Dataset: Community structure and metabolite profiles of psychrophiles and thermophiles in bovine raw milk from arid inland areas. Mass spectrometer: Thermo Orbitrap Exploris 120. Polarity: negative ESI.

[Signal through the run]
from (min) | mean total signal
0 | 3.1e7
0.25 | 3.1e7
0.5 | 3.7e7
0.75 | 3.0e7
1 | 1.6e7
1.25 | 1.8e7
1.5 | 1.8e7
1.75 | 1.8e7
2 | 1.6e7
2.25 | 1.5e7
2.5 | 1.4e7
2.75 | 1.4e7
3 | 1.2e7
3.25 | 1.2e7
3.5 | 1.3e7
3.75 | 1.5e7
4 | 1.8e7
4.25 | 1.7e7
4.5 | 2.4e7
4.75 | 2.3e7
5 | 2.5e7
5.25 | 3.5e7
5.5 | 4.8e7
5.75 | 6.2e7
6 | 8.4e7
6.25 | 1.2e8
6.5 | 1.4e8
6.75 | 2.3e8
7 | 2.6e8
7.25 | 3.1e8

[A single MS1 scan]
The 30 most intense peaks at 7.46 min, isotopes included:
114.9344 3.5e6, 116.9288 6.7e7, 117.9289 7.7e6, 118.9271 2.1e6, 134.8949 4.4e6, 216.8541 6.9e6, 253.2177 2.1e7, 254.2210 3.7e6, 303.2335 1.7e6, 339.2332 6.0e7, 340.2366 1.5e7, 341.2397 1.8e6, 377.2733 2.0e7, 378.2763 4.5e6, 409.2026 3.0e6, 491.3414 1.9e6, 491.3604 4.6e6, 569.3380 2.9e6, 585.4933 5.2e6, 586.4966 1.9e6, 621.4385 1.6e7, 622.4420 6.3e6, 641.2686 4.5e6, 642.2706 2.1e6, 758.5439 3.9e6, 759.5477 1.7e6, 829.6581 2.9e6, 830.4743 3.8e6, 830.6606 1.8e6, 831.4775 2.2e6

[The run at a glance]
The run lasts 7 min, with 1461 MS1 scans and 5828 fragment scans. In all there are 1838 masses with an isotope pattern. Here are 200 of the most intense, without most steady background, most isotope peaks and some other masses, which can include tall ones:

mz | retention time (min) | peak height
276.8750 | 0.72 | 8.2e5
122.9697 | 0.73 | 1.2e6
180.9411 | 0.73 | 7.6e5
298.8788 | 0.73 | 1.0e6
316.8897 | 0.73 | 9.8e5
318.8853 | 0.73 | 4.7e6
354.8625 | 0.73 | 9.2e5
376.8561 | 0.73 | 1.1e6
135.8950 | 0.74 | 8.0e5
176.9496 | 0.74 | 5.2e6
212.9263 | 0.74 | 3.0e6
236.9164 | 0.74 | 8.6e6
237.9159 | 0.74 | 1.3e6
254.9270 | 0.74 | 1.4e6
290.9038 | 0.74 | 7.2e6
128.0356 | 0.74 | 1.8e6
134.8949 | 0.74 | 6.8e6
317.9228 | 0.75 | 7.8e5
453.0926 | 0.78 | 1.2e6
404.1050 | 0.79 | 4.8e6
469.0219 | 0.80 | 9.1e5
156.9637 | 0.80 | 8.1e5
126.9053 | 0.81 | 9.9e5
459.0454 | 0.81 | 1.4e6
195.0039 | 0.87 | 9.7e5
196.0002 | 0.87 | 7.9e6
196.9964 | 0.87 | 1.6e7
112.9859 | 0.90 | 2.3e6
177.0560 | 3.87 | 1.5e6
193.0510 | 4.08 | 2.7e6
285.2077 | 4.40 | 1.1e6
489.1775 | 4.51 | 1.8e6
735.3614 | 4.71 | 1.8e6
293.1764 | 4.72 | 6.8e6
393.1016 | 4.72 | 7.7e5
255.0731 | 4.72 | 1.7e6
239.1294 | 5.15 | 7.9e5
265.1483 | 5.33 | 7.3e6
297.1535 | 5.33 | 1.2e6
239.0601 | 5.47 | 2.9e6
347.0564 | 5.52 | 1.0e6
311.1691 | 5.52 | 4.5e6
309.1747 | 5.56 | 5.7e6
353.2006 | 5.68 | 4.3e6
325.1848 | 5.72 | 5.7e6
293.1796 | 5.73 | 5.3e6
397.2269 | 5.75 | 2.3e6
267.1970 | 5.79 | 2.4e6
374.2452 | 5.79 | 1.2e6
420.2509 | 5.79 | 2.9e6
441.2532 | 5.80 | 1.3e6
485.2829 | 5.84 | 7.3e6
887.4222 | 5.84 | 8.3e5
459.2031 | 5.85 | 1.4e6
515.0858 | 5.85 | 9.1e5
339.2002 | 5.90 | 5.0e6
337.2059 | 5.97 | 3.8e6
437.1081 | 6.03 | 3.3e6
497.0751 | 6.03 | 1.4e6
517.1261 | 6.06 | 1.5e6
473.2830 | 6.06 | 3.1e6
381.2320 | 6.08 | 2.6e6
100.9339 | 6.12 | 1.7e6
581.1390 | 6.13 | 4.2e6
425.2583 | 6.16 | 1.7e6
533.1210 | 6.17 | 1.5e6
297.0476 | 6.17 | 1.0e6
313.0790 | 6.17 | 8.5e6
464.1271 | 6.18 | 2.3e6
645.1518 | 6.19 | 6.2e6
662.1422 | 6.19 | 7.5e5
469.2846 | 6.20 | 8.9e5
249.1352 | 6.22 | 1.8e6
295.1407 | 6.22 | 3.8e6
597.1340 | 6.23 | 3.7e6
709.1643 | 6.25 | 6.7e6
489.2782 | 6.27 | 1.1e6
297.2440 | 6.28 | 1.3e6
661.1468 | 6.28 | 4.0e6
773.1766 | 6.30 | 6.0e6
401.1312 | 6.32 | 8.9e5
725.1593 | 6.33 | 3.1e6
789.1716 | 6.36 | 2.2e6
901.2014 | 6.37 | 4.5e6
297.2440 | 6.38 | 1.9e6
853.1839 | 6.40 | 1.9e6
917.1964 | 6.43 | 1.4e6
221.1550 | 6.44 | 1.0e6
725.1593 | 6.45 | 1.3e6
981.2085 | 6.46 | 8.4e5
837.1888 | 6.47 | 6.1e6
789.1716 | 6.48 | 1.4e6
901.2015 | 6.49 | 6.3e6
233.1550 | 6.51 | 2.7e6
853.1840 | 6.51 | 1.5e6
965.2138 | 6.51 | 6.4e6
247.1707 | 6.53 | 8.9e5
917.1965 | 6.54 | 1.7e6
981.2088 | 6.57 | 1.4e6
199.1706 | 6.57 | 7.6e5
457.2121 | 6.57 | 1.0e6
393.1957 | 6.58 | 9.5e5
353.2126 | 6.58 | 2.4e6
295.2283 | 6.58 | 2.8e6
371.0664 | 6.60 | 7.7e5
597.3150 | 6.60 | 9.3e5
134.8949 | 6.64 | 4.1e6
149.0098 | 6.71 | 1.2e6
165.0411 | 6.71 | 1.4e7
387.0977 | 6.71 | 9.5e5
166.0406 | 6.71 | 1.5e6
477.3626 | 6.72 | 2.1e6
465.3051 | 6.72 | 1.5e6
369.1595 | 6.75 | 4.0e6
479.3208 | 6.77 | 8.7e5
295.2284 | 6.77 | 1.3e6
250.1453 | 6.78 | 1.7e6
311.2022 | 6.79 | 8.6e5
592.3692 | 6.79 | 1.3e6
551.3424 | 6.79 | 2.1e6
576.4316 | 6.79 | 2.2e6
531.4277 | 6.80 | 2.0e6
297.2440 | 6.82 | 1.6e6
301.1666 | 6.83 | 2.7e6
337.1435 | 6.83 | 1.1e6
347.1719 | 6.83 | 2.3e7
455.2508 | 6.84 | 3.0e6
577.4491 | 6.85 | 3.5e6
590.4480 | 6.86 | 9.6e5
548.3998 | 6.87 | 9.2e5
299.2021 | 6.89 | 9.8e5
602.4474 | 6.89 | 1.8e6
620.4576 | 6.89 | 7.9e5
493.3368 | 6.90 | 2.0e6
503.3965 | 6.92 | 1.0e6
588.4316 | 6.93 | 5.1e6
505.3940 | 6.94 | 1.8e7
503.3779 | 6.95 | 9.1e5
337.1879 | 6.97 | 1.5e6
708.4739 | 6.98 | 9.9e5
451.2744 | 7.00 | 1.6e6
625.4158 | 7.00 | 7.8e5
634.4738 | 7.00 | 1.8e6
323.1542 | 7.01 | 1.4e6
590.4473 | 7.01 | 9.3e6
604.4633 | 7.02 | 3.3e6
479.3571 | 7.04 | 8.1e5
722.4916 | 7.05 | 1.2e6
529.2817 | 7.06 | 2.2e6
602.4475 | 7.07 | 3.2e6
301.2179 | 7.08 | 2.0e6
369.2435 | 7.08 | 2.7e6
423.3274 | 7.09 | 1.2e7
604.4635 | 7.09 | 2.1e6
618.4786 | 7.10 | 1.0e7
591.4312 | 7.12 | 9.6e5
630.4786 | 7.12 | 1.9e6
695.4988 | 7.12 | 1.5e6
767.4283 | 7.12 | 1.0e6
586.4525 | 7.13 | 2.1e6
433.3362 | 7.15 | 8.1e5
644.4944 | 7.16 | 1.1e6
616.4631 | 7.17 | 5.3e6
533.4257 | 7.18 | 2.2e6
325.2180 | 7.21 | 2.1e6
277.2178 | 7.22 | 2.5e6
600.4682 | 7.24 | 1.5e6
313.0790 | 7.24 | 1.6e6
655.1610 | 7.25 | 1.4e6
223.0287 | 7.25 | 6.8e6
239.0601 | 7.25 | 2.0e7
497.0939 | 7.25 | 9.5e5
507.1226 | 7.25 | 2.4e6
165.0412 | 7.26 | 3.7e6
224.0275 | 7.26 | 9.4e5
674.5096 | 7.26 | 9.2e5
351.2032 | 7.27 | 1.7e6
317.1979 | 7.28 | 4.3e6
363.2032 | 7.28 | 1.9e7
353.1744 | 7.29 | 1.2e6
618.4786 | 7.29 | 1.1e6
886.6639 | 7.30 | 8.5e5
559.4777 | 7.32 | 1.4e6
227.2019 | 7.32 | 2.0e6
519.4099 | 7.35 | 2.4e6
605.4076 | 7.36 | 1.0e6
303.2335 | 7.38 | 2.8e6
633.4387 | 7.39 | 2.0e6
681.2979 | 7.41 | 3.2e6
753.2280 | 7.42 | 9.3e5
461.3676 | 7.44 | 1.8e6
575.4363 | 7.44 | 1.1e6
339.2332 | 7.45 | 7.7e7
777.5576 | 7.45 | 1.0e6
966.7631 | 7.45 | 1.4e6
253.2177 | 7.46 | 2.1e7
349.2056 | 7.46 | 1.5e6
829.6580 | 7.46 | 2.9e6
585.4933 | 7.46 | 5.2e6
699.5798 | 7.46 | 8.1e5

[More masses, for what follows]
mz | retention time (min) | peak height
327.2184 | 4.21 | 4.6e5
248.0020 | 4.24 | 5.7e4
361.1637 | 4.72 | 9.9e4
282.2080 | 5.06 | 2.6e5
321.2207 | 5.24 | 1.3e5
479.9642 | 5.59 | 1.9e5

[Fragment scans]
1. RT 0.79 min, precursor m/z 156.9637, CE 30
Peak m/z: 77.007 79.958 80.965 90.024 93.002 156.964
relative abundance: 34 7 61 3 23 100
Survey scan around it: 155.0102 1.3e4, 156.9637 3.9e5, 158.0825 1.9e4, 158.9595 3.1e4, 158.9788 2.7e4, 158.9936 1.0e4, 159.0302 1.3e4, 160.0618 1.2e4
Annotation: [M-H]- of C2H6O4S2; best candidate, uncertain: 1-hydroxy-2-sulfosulfanylethane, O=S(=O)(O)SCCO. (p = 0.67). Likely class: Organic sulfuric acids and derivatives.
Possible structures for C2H6O4S2 [M-H]- (probability):
  0.67 1-hydroxy-2-sulfosulfanylethane, O=S(=O)(O)SCCO
  0.06 sulfosulfanyloxyethane, CCOSS(=O)(=O)O
  0.27 something else
Peaks:
  m/z 77.007 C2H5OS- (SO3 lost)
  m/z 80.965 HO3S- (C2H4OS lost)
  m/z 93.002 C2H5O2S- (O2S lost)
  m/z 156.964 precursor

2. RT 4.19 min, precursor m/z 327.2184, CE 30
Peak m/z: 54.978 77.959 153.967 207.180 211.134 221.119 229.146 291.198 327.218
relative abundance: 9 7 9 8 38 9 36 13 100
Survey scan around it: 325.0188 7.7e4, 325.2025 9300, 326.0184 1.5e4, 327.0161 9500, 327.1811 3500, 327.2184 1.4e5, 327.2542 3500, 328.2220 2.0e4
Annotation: A weak lead: FA 18:2;O3, C18H32O5, [M-H]-.

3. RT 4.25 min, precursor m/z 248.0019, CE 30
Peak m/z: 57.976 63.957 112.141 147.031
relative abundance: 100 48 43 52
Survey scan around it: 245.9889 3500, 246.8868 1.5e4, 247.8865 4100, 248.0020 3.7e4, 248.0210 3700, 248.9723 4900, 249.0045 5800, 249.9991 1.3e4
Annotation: [M-H]- of C6H8ClN5O2S, probably Clothianidin, CN=C(NCc1cnc(Cl)s1)N[N+](=O)[O-]. (p = 0.90). Likely class: Azoles.
Possible structures for C6H8ClN5O2S [M-H]- (probability):
  0.90 Clothianidin, CN=C(NCc1cnc(Cl)s1)N[N+](=O)[O-]
  0.10 something else
Peaks:
  m/z 57.976 CNS- (C5H7ClN4O2 lost)

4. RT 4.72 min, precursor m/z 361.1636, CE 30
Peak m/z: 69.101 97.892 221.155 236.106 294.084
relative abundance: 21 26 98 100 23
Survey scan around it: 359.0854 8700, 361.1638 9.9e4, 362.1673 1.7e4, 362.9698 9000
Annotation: [M-H+HCOONa]- of C17H26O4; best candidate, uncertain: CC(C)(C)C1=CC(O)(CCC(=O)O)C=C(C(C)(C)C)C1=O. This ion alone may not settle the call. (p = 0.51).
Peaks:
  m/z 221.155 C14H21O2- (C4H5NaO4 lost)
  m/z 236.106 C13H16O4-•

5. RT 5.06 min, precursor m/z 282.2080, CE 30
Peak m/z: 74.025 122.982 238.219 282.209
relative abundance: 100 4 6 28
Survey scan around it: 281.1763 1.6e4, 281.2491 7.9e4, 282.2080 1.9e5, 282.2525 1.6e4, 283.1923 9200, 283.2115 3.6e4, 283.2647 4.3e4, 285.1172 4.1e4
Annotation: A weak lead: FA 14:1 amide of glycine, C16H29NO3, [M-H]-. (p = 0.56).
Peaks:
  m/z 74.025 C2H4NO2-
  m/z 282.209 precursor

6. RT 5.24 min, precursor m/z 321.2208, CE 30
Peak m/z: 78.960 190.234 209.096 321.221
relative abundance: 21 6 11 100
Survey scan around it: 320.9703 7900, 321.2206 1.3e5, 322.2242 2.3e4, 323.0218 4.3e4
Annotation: [M-H]- of C16H35O4P; a weak lead is Bis(2-ethylhexyl) phosphate, CCCCC(CC)COP(=O)(O)OCC(CC)CCCC or something close to it. (p = 0.64). Likely class: Organic phosphoric acids and derivatives.
Possible structures for C16H35O4P [M-H]- (probability):
  0.43 Bis(2-ethylhexyl) phosphate, CCCCC(CC)COP(=O)(O)OCC(CC)CCCC
  0.11 dioctyl hydrogen phosphate, CCCCCCCCOP(=O)(O)OCCCCCCCC
  0.10 hexadecyl dihydrogen phosphate, CCCCCCCCCCCCCCCCOP(=O)(O)O
  0.04 bis(5-methylheptyl) hydrogen phosphate, CCC(C)CCCCOP(=O)(O)OCCCCC(C)CC
  0.03 2-ethylhexyl octan-2-yl hydrogen phosphate, CCCCCCC(C)OP(=O)(O)OCC(CC)CCCC
  0.29 something else
Peaks:
  m/z 78.960 O3P-
  m/z 209.096 C8H18O4P- (C8H16 lost)
  m/z 321.221 precursor

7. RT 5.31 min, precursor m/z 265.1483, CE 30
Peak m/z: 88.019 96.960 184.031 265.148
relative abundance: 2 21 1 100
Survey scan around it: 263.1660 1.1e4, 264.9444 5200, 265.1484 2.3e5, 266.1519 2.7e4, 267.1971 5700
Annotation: C12H25O4S-; most likely C12H26O4S as [M-H]-. No structure assigned. (p = 0.83).
Peaks:
  m/z 96.960 HO4S- (C12H24 lost)
  m/z 265.148 precursor

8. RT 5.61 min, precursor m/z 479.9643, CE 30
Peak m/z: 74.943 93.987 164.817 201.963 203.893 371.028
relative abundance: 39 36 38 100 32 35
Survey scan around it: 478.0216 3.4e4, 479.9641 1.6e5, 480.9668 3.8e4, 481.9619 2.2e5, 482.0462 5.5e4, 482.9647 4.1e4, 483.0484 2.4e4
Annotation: [M-H]- of C18H14BrCl2N5O2; best candidate, uncertain: chlorantraniliprole, CNC(=O)c1cc(Cl)cc(C)c1NC(=O)c1cc(Br)nn1-c1ncccc1Cl. Some main peaks are unassigned, so the spectrum may be mixed.

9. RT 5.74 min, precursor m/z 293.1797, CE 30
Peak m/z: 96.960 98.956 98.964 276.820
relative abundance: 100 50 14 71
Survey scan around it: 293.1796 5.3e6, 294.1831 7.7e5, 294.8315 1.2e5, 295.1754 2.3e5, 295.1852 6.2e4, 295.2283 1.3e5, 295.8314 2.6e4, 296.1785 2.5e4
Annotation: C14H29O4S-; most likely C14H30O4S as [M-H]-. No structure assigned. Some main peaks are unassigned, so the spectrum may be mixed.

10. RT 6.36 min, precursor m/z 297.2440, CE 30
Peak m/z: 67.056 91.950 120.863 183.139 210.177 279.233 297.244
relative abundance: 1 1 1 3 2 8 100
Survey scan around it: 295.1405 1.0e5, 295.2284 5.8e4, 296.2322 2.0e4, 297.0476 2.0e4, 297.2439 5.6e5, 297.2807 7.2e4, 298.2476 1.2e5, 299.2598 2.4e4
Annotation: A weak lead: FA 18:1;O, C18H34O3, [M-H]-. (p = 0.57).
Peaks:
  m/z 67.056 C5H7-
  m/z 183.139 C11H19O2- (C7H14O lost)
  m/z 279.233 C18H31O2- (H2O lost)
  m/z 297.244 precursor

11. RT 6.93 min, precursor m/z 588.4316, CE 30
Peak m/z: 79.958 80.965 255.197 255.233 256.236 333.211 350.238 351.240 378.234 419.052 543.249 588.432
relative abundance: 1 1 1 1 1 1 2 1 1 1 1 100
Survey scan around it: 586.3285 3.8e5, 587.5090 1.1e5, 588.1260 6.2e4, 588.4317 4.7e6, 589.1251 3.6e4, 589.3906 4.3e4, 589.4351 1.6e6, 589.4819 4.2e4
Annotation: C32H62NO6S-; most likely C32H63NO6S as [M-H]-. No structure assigned. (p = 0.97).
Possible structures for C32H63NO6S [M-H]- (probability):
  0.29 CC(C)CCCCCCCCCCCC(O)C(CS(=O)(=O)O)NC(=O)C(=O)CCCCCCCCCCC(C)C
  0.17 CCCCCC=CCCCCCCC(O)C(=O)NC(CS(=O)(=O)O)C(O)CCCCCCCCCCCCCC
  0.54 something else
Peaks:
  m/z 80.965 HO3S-
  m/z 255.197 C15H27O3-
  m/z 255.233 C16H31O2-
  m/z 333.211 C17H33O4S-
  m/z 350.238 C17H36NO4S-
  m/z 378.234 C18H36NO5S-
  m/z 588.432 precursor

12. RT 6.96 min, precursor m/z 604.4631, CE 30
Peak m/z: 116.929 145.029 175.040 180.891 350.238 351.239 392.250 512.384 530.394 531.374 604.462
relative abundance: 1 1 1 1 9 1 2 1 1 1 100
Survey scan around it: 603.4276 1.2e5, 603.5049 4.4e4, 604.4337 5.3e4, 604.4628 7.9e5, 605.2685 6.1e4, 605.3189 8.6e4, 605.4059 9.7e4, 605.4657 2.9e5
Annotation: C33H66NO6S-; most likely C33H67NO6S as [M-H]-. No structure assigned. (p = 0.79). Likely class: Fatty Acyls.
Peaks:
  m/z 145.029 C9H5O2-
  m/z 175.040 C10H7O3-
  m/z 350.238 C17H36NO4S-
  m/z 392.250 C19H38NO5S-
  m/z 531.374 C29H55O6S- (C4H11N lost)
  m/z 604.462 precursor

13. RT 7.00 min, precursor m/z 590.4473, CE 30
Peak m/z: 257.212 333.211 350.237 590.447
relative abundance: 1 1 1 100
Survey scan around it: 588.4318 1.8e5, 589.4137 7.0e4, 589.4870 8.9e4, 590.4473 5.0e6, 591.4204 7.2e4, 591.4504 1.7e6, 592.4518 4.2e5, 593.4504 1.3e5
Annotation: C32H64NO6S-; most likely C32H65NO6S as [M-H]-. No structure assigned. (p = 0.92). Likely class: Fatty Acyls.
Possible structures for C32H65NO6S [M-H]- (probability):
  0.46 CC(C)CCCCCCCCCCCC(O)C(CS(=O)(=O)O)NC(=O)C(O)CCCCCCCCCCC(C)C
  0.22 CCCCCCCCCCCCCCC(O)C(CS(=O)(=O)O)NC(=O)C(O)CCCCCCCCCCCCC
  0.32 something else
Peaks:
  m/z 257.212 C15H29O3-
  m/z 333.211 C17H33O4S-
  m/z 350.237 C17H36NO4S-
  m/z 590.447 precursor

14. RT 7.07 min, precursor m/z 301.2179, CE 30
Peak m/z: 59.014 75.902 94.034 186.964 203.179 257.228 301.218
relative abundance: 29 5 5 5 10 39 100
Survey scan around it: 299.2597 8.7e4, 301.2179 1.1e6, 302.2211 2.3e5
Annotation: Probably FA 20:5, C20H30O2, as [M-H]-. (p = 0.90).
Peaks:
  m/z 59.014 C2H3O2-
  m/z 257.228 C19H29- (CO2 lost)
  m/z 301.218 precursor

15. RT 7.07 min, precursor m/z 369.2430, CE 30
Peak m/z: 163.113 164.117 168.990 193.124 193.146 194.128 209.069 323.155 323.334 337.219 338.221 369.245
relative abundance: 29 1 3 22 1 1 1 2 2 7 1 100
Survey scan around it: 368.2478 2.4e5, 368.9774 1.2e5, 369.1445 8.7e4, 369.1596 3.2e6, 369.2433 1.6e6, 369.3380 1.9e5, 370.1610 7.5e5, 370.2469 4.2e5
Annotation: C24H33O3-; most likely C24H34O3 as [M-H]-. No structure assigned. (p = 0.98). Likely class: Benzene and substituted derivatives.
Peaks:
  m/z 163.113 C11H15O-
  m/z 193.124 C12H17O2- (C12H16O lost)
  m/z 337.219 C23H29O2- (CH4O lost)
  m/z 369.245 precursor

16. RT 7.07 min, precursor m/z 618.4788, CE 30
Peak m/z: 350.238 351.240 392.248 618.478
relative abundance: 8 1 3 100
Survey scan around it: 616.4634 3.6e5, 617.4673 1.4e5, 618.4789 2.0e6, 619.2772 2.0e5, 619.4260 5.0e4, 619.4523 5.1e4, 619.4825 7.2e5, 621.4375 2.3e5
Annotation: C34H68NO6S-; most likely C34H69NO6S as [M-H]-. No structure assigned. (p = 0.78). Likely class: Fatty Acyls.
Possible structures for C34H69NO6S [M-H]- (probability):
  0.49 Sulfobacin A, CC(C)CCCCCCCCCCCC(O)CC(=O)NC(CS(=O)(=O)O)C(O)CCCCCCCCCCCC(C)C
  0.51 something else
Peaks:
  m/z 350.238 C17H36NO4S-
  m/z 392.248 C19H38NO5S-
  m/z 618.478 precursor

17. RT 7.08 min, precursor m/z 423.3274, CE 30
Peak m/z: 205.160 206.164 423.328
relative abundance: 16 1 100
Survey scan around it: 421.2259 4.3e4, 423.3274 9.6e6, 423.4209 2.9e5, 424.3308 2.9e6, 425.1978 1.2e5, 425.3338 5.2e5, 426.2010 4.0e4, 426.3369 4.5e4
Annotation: C29H43O2-; most likely C29H44O2 as [M-H]-. No structure assigned. (p = 0.99).
Possible structures for C29H44O2 [M-H]- (probability):
  0.21 CC(C)(C)c1cc(Cc2cc(C(C)(C)C)cc(C(C)(C)C)c2O)c(O)c(C(C)(C)C)c1
  0.08 Antioxidant 702, CC(C)(C)c1cc(Cc2cc(C(C)(C)C)c(O)c(C(C)(C)C)c2)cc(C(C)(C)C)c1O
  0.08 CC(C)(C)CC(C)(C)c1ccc(O)c(Cc2cc(C(C)(C)CC(C)(C)C)ccc2O)c1
  0.04 CC(C)(C)c1cc(O)c(Cc2c(O)cc(C(C)(C)C)cc2C(C)(C)C)c(C(C)(C)C)c1
  0.59 something else
Peaks:
  m/z 205.160 C14H21O-
  m/z 423.328 precursor

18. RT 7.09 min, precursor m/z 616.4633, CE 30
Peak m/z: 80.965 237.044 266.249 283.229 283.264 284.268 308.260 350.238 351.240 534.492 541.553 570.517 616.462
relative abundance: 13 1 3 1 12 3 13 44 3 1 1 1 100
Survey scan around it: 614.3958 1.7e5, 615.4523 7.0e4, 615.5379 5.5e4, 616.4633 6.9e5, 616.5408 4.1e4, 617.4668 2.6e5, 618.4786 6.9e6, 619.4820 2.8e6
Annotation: C34H66NO6S-; most likely C34H67NO6S as [M-H]-. No structure assigned. (p = 0.89). Likely class: Fatty Acyls.
Possible structures for C34H67NO6S [M-H]- (probability):
  0.06 CC(C)CCCCCCCC=CCCC(O)CC(=O)NC(CS(=O)(=O)O)C(O)CCCCCCCCCCCC(C)C
  0.04 CCCCCCCCCC=CCCCCC(O)C(=O)NC(CS(=O)(=O)O)C(O)CCCCCCCCCCCCCC (in silico)
  0.90 something else
Peaks:
  m/z 80.965 HO3S-
  m/z 266.249 C17H32NO-
  m/z 283.264 C18H35O2-
  m/z 308.260 C19H34NO2-
  m/z 350.238 C17H36NO4S-
  m/z 616.462 precursor

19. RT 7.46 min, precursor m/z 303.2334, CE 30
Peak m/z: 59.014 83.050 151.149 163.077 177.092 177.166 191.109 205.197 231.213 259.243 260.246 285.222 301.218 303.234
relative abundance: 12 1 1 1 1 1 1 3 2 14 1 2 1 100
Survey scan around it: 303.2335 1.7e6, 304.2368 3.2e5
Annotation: FA 20:4, C20H32O2, [M-H]- (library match). Belongs to fatty acid.
Peaks:
  m/z 59.014 C2H3O2-
  m/z 83.050 C5H7O-
  m/z 163.077 C10H11O2- (C10H20 lost)
  m/z 177.092 C11H13O2- (C9H18 lost)
  m/z 177.166 C13H21- (C7H10O2 lost)
  m/z 191.109 C12H15O2- (C8H16 lost)
  m/z 205.197 C15H25- (C5H6O2 lost)
  m/z 231.213 C17H27- (C3H4O2 lost)
  m/z 259.243 C19H31- (CO2 lost)
  m/z 285.222 C20H29O- (H2O lost)
  m/z 303.234 precursor

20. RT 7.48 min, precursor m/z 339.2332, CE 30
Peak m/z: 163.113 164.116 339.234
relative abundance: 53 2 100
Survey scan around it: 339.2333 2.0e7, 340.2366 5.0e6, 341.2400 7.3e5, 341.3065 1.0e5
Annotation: [M-H]- of C23H32O2, probably 2,2`-Methylenebis(6-tert-butyl-p-cresol), Cc1cc(Cc2cc(C)cc(C(C)(C)C)c2O)c(O)c(C(C)(C)C)c1. (p = 0.88). Likely class: Benzene and substituted derivatives.
Possible structures for C23H32O2 [M-H]- (probability):
  0.88 2,2`-Methylenebis(6-tert-butyl-p-cresol), Cc1cc(Cc2cc(C)cc(C(C)(C)C)c2O)c(O)c(C(C)(C)C)c1
  0.12 something else
Peaks:
  m/z 163.113 C11H15O- (C12H16O lost)
  m/z 339.234 precursor

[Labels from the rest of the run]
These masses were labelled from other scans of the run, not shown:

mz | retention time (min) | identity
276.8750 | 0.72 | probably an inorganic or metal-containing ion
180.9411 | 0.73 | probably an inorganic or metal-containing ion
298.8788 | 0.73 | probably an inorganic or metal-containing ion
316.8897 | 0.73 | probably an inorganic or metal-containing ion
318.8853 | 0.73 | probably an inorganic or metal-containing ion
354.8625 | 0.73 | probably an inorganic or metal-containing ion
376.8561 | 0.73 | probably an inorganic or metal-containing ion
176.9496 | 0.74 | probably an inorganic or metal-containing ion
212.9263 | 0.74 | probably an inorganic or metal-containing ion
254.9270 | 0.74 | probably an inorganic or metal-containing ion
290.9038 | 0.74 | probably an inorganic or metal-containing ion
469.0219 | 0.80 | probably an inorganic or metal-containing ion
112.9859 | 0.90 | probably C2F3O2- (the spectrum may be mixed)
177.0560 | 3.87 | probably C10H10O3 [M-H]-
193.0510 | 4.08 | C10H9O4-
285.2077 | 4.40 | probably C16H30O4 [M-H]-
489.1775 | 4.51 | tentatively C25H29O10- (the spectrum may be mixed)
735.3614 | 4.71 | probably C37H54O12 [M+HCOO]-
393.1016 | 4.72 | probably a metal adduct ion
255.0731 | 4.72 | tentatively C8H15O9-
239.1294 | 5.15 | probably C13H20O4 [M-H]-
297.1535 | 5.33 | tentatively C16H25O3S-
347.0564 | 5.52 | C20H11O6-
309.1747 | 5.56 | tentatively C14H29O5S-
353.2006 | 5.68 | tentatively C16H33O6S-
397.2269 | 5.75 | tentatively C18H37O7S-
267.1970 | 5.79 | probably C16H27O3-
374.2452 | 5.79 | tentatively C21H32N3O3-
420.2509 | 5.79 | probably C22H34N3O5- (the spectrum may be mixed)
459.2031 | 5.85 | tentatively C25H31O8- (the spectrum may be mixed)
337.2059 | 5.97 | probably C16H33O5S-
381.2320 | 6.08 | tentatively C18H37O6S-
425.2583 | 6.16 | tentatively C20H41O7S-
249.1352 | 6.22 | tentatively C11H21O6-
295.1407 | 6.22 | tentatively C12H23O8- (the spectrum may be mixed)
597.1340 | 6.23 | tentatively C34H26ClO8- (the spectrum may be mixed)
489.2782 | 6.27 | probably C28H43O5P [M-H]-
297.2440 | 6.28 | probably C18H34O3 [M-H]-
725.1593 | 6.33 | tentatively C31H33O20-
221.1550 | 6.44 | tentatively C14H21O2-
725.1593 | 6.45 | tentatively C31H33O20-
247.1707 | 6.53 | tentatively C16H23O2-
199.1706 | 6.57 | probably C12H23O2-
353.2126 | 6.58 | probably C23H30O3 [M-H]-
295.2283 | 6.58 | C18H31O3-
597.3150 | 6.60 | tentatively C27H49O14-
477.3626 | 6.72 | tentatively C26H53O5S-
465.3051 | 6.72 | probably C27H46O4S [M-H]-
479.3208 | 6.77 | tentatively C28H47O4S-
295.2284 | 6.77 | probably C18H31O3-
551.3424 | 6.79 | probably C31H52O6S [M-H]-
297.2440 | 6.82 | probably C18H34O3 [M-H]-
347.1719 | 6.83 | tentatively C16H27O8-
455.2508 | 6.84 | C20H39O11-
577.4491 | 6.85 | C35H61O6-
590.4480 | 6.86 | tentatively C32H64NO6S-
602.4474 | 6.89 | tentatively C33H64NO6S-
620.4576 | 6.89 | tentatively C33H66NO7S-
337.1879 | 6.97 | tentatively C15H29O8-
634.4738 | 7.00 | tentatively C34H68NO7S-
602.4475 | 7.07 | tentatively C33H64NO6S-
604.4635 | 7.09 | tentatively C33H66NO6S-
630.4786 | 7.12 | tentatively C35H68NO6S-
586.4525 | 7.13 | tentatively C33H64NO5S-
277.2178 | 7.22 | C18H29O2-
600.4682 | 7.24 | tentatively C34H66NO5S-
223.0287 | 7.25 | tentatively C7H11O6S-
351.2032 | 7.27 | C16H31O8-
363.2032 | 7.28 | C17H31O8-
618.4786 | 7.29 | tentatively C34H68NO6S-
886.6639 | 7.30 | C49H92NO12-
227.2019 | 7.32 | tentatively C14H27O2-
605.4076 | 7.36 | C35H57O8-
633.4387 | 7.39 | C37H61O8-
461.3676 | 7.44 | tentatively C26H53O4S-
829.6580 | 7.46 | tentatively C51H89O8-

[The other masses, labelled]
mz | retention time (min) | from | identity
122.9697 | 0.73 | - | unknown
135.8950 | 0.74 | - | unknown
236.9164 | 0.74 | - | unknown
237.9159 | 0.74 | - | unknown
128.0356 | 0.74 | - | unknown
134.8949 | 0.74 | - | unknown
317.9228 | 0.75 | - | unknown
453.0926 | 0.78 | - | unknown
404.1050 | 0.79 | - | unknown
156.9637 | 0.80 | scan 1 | tentatively 1-hydroxy-2-sulfosulfanylethane, C2H6O4S2 [M-H]-
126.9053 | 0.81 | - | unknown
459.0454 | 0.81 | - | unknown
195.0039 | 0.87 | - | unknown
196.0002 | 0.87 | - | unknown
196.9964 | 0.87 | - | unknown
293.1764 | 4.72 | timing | probably [M-H]- of the molecule that gives 361.1637 (tentatively CC(C)(C)C1=CC(O)(CCC(=O)O)C=C(C(C)(C)C)C1=O), usually a lab contaminant
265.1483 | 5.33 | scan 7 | probably C12H26O4S [M-H]-
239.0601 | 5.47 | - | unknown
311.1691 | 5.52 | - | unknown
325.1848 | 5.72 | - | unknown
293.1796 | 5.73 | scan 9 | probably C14H30O4S [M-H]- (the spectrum may be mixed)
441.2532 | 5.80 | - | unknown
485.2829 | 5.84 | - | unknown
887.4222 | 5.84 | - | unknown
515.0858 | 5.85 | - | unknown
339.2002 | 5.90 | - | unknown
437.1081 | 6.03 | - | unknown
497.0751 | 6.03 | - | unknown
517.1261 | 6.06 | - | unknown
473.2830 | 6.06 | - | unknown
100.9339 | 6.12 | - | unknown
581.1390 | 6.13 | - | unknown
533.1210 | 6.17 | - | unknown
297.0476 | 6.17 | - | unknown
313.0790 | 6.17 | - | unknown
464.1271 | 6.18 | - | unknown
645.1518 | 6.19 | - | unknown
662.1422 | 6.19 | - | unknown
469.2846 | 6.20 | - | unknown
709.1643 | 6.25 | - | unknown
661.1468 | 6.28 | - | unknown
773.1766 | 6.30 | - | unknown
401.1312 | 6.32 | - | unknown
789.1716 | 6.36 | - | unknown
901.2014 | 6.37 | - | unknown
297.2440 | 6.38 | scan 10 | tentatively FA 18:1;O, C18H34O3 [M-H]-
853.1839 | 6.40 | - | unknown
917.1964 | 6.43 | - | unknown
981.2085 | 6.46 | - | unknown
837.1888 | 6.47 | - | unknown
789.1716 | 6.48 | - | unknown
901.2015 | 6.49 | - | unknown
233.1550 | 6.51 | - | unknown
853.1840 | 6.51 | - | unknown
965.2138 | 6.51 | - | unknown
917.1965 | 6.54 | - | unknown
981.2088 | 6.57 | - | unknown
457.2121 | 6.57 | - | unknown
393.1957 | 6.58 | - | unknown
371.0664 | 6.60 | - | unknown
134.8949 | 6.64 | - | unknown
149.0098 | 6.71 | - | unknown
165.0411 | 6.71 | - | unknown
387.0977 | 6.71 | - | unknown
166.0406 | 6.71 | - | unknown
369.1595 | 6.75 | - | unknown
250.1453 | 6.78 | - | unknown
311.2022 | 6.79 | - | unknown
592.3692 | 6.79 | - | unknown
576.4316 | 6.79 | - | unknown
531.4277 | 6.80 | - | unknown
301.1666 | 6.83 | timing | probably [M-H]- of the molecule that gives 347.1719 (tentatively C15H26O6)
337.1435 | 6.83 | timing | probably [M+Cl]- of the molecule that gives 347.1719 (tentatively C15H26O6)
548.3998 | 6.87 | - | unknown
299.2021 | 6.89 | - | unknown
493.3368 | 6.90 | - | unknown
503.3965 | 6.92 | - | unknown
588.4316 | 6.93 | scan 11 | probably C32H63NO6S [M-H]-
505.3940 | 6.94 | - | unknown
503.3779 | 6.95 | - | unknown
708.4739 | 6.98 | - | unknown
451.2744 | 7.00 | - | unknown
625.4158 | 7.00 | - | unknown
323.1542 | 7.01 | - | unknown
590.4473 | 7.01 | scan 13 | probably C32H65NO6S [M-H]-
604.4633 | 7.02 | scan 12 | probably C33H67NO6S [M-H]-
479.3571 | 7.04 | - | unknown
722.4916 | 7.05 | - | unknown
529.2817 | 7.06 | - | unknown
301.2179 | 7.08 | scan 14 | likely FA 20:5, C20H30O2 [M-H]-
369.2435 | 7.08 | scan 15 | probably C24H34O3 [M-H]-
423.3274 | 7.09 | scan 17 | probably C29H44O2 [M-H]-
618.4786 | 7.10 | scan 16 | probably C34H69NO6S [M-H]-
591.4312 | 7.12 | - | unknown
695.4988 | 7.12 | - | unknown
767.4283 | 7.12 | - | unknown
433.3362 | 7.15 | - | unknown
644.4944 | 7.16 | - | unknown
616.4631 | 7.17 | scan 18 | probably C34H67NO6S [M-H]-
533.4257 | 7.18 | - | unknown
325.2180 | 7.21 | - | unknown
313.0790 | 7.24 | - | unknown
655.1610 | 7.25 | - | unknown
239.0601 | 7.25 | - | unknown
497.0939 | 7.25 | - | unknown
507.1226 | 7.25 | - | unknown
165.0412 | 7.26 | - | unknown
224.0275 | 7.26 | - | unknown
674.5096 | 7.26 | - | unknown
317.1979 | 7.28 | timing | probably [M-H]- of the molecule that gives 363.2032 (C16H30O6)
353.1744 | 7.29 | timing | probably [M+Cl]- of the molecule that gives 363.2032 (C16H30O6)
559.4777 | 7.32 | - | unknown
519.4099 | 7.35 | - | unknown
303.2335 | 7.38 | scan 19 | putatively FA 20:4, C20H32O2 [M-H]-
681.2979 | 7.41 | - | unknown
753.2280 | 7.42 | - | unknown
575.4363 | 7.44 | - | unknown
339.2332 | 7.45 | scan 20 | likely 2,2`-Methylenebis(6-tert-butyl-p-cresol), C23H32O2 [M-H]-, usually a lab contaminant
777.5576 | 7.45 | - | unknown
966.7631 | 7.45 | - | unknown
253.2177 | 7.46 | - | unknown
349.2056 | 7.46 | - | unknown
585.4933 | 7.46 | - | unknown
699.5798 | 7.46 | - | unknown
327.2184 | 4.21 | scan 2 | tentatively FA 18:2;O3, C18H32O5 [M-H]-
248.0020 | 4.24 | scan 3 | likely Clothianidin, C6H8ClN5O2S [M-H]-
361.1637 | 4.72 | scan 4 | tentatively CC(C)(C)C1=CC(O)(CCC(=O)O)C=C(C(C)(C)C)C1=O, C17H26O4 [M-H+HCOONa]-, usually a lab contaminant
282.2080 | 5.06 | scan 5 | tentatively FA 14:1 amide of glycine, C16H29NO3 [M-H]-
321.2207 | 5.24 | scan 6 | tentatively Bis(2-ethylhexyl) phosphate or an isomer, C16H35O4P [M-H]-, usually a lab contaminant
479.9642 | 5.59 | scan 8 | tentatively chlorantraniliprole, C18H14BrCl2N5O2 [M-H]- (the spectrum may be mixed)

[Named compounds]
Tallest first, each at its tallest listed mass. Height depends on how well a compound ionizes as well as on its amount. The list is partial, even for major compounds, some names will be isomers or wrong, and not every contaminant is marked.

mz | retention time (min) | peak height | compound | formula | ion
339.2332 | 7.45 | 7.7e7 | likely 2,2`-Methylenebis(6-tert-butyl-p-cresol), usually a lab contaminant | C23H32O2 | [M-H]-
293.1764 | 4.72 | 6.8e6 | tentatively CC(C)(C)C1=CC(O)(CCC(=O)O)C=C(C(C)(C)C)C1=O, usually a lab contaminant | C17H26O4 | probably [M-H]-
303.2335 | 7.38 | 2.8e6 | putatively FA 20:4 | C20H32O2 | [M-H]-
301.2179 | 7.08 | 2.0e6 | likely FA 20:5 | C20H30O2 | [M-H]-
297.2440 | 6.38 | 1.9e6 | tentatively FA 18:1;O | C18H34O3 | [M-H]-
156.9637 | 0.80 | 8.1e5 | tentatively 1-hydroxy-2-sulfosulfanylethane | C2H6O4S2 | [M-H]-
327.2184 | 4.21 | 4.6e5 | tentatively FA 18:2;O3 | C18H32O5 | [M-H]-
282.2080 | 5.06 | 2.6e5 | tentatively FA 14:1 amide of glycine | C16H29NO3 | [M-H]-
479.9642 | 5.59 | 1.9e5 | tentatively chlorantraniliprole (the spectrum may be mixed) | C18H14BrCl2N5O2 | [M-H]-
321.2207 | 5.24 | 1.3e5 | tentatively Bis(2-ethylhexyl) phosphate or an isomer, usually a lab contaminant | C16H35O4P | [M-H]-
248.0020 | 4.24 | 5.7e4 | likely Clothianidin | C6H8ClN5O2S | [M-H]-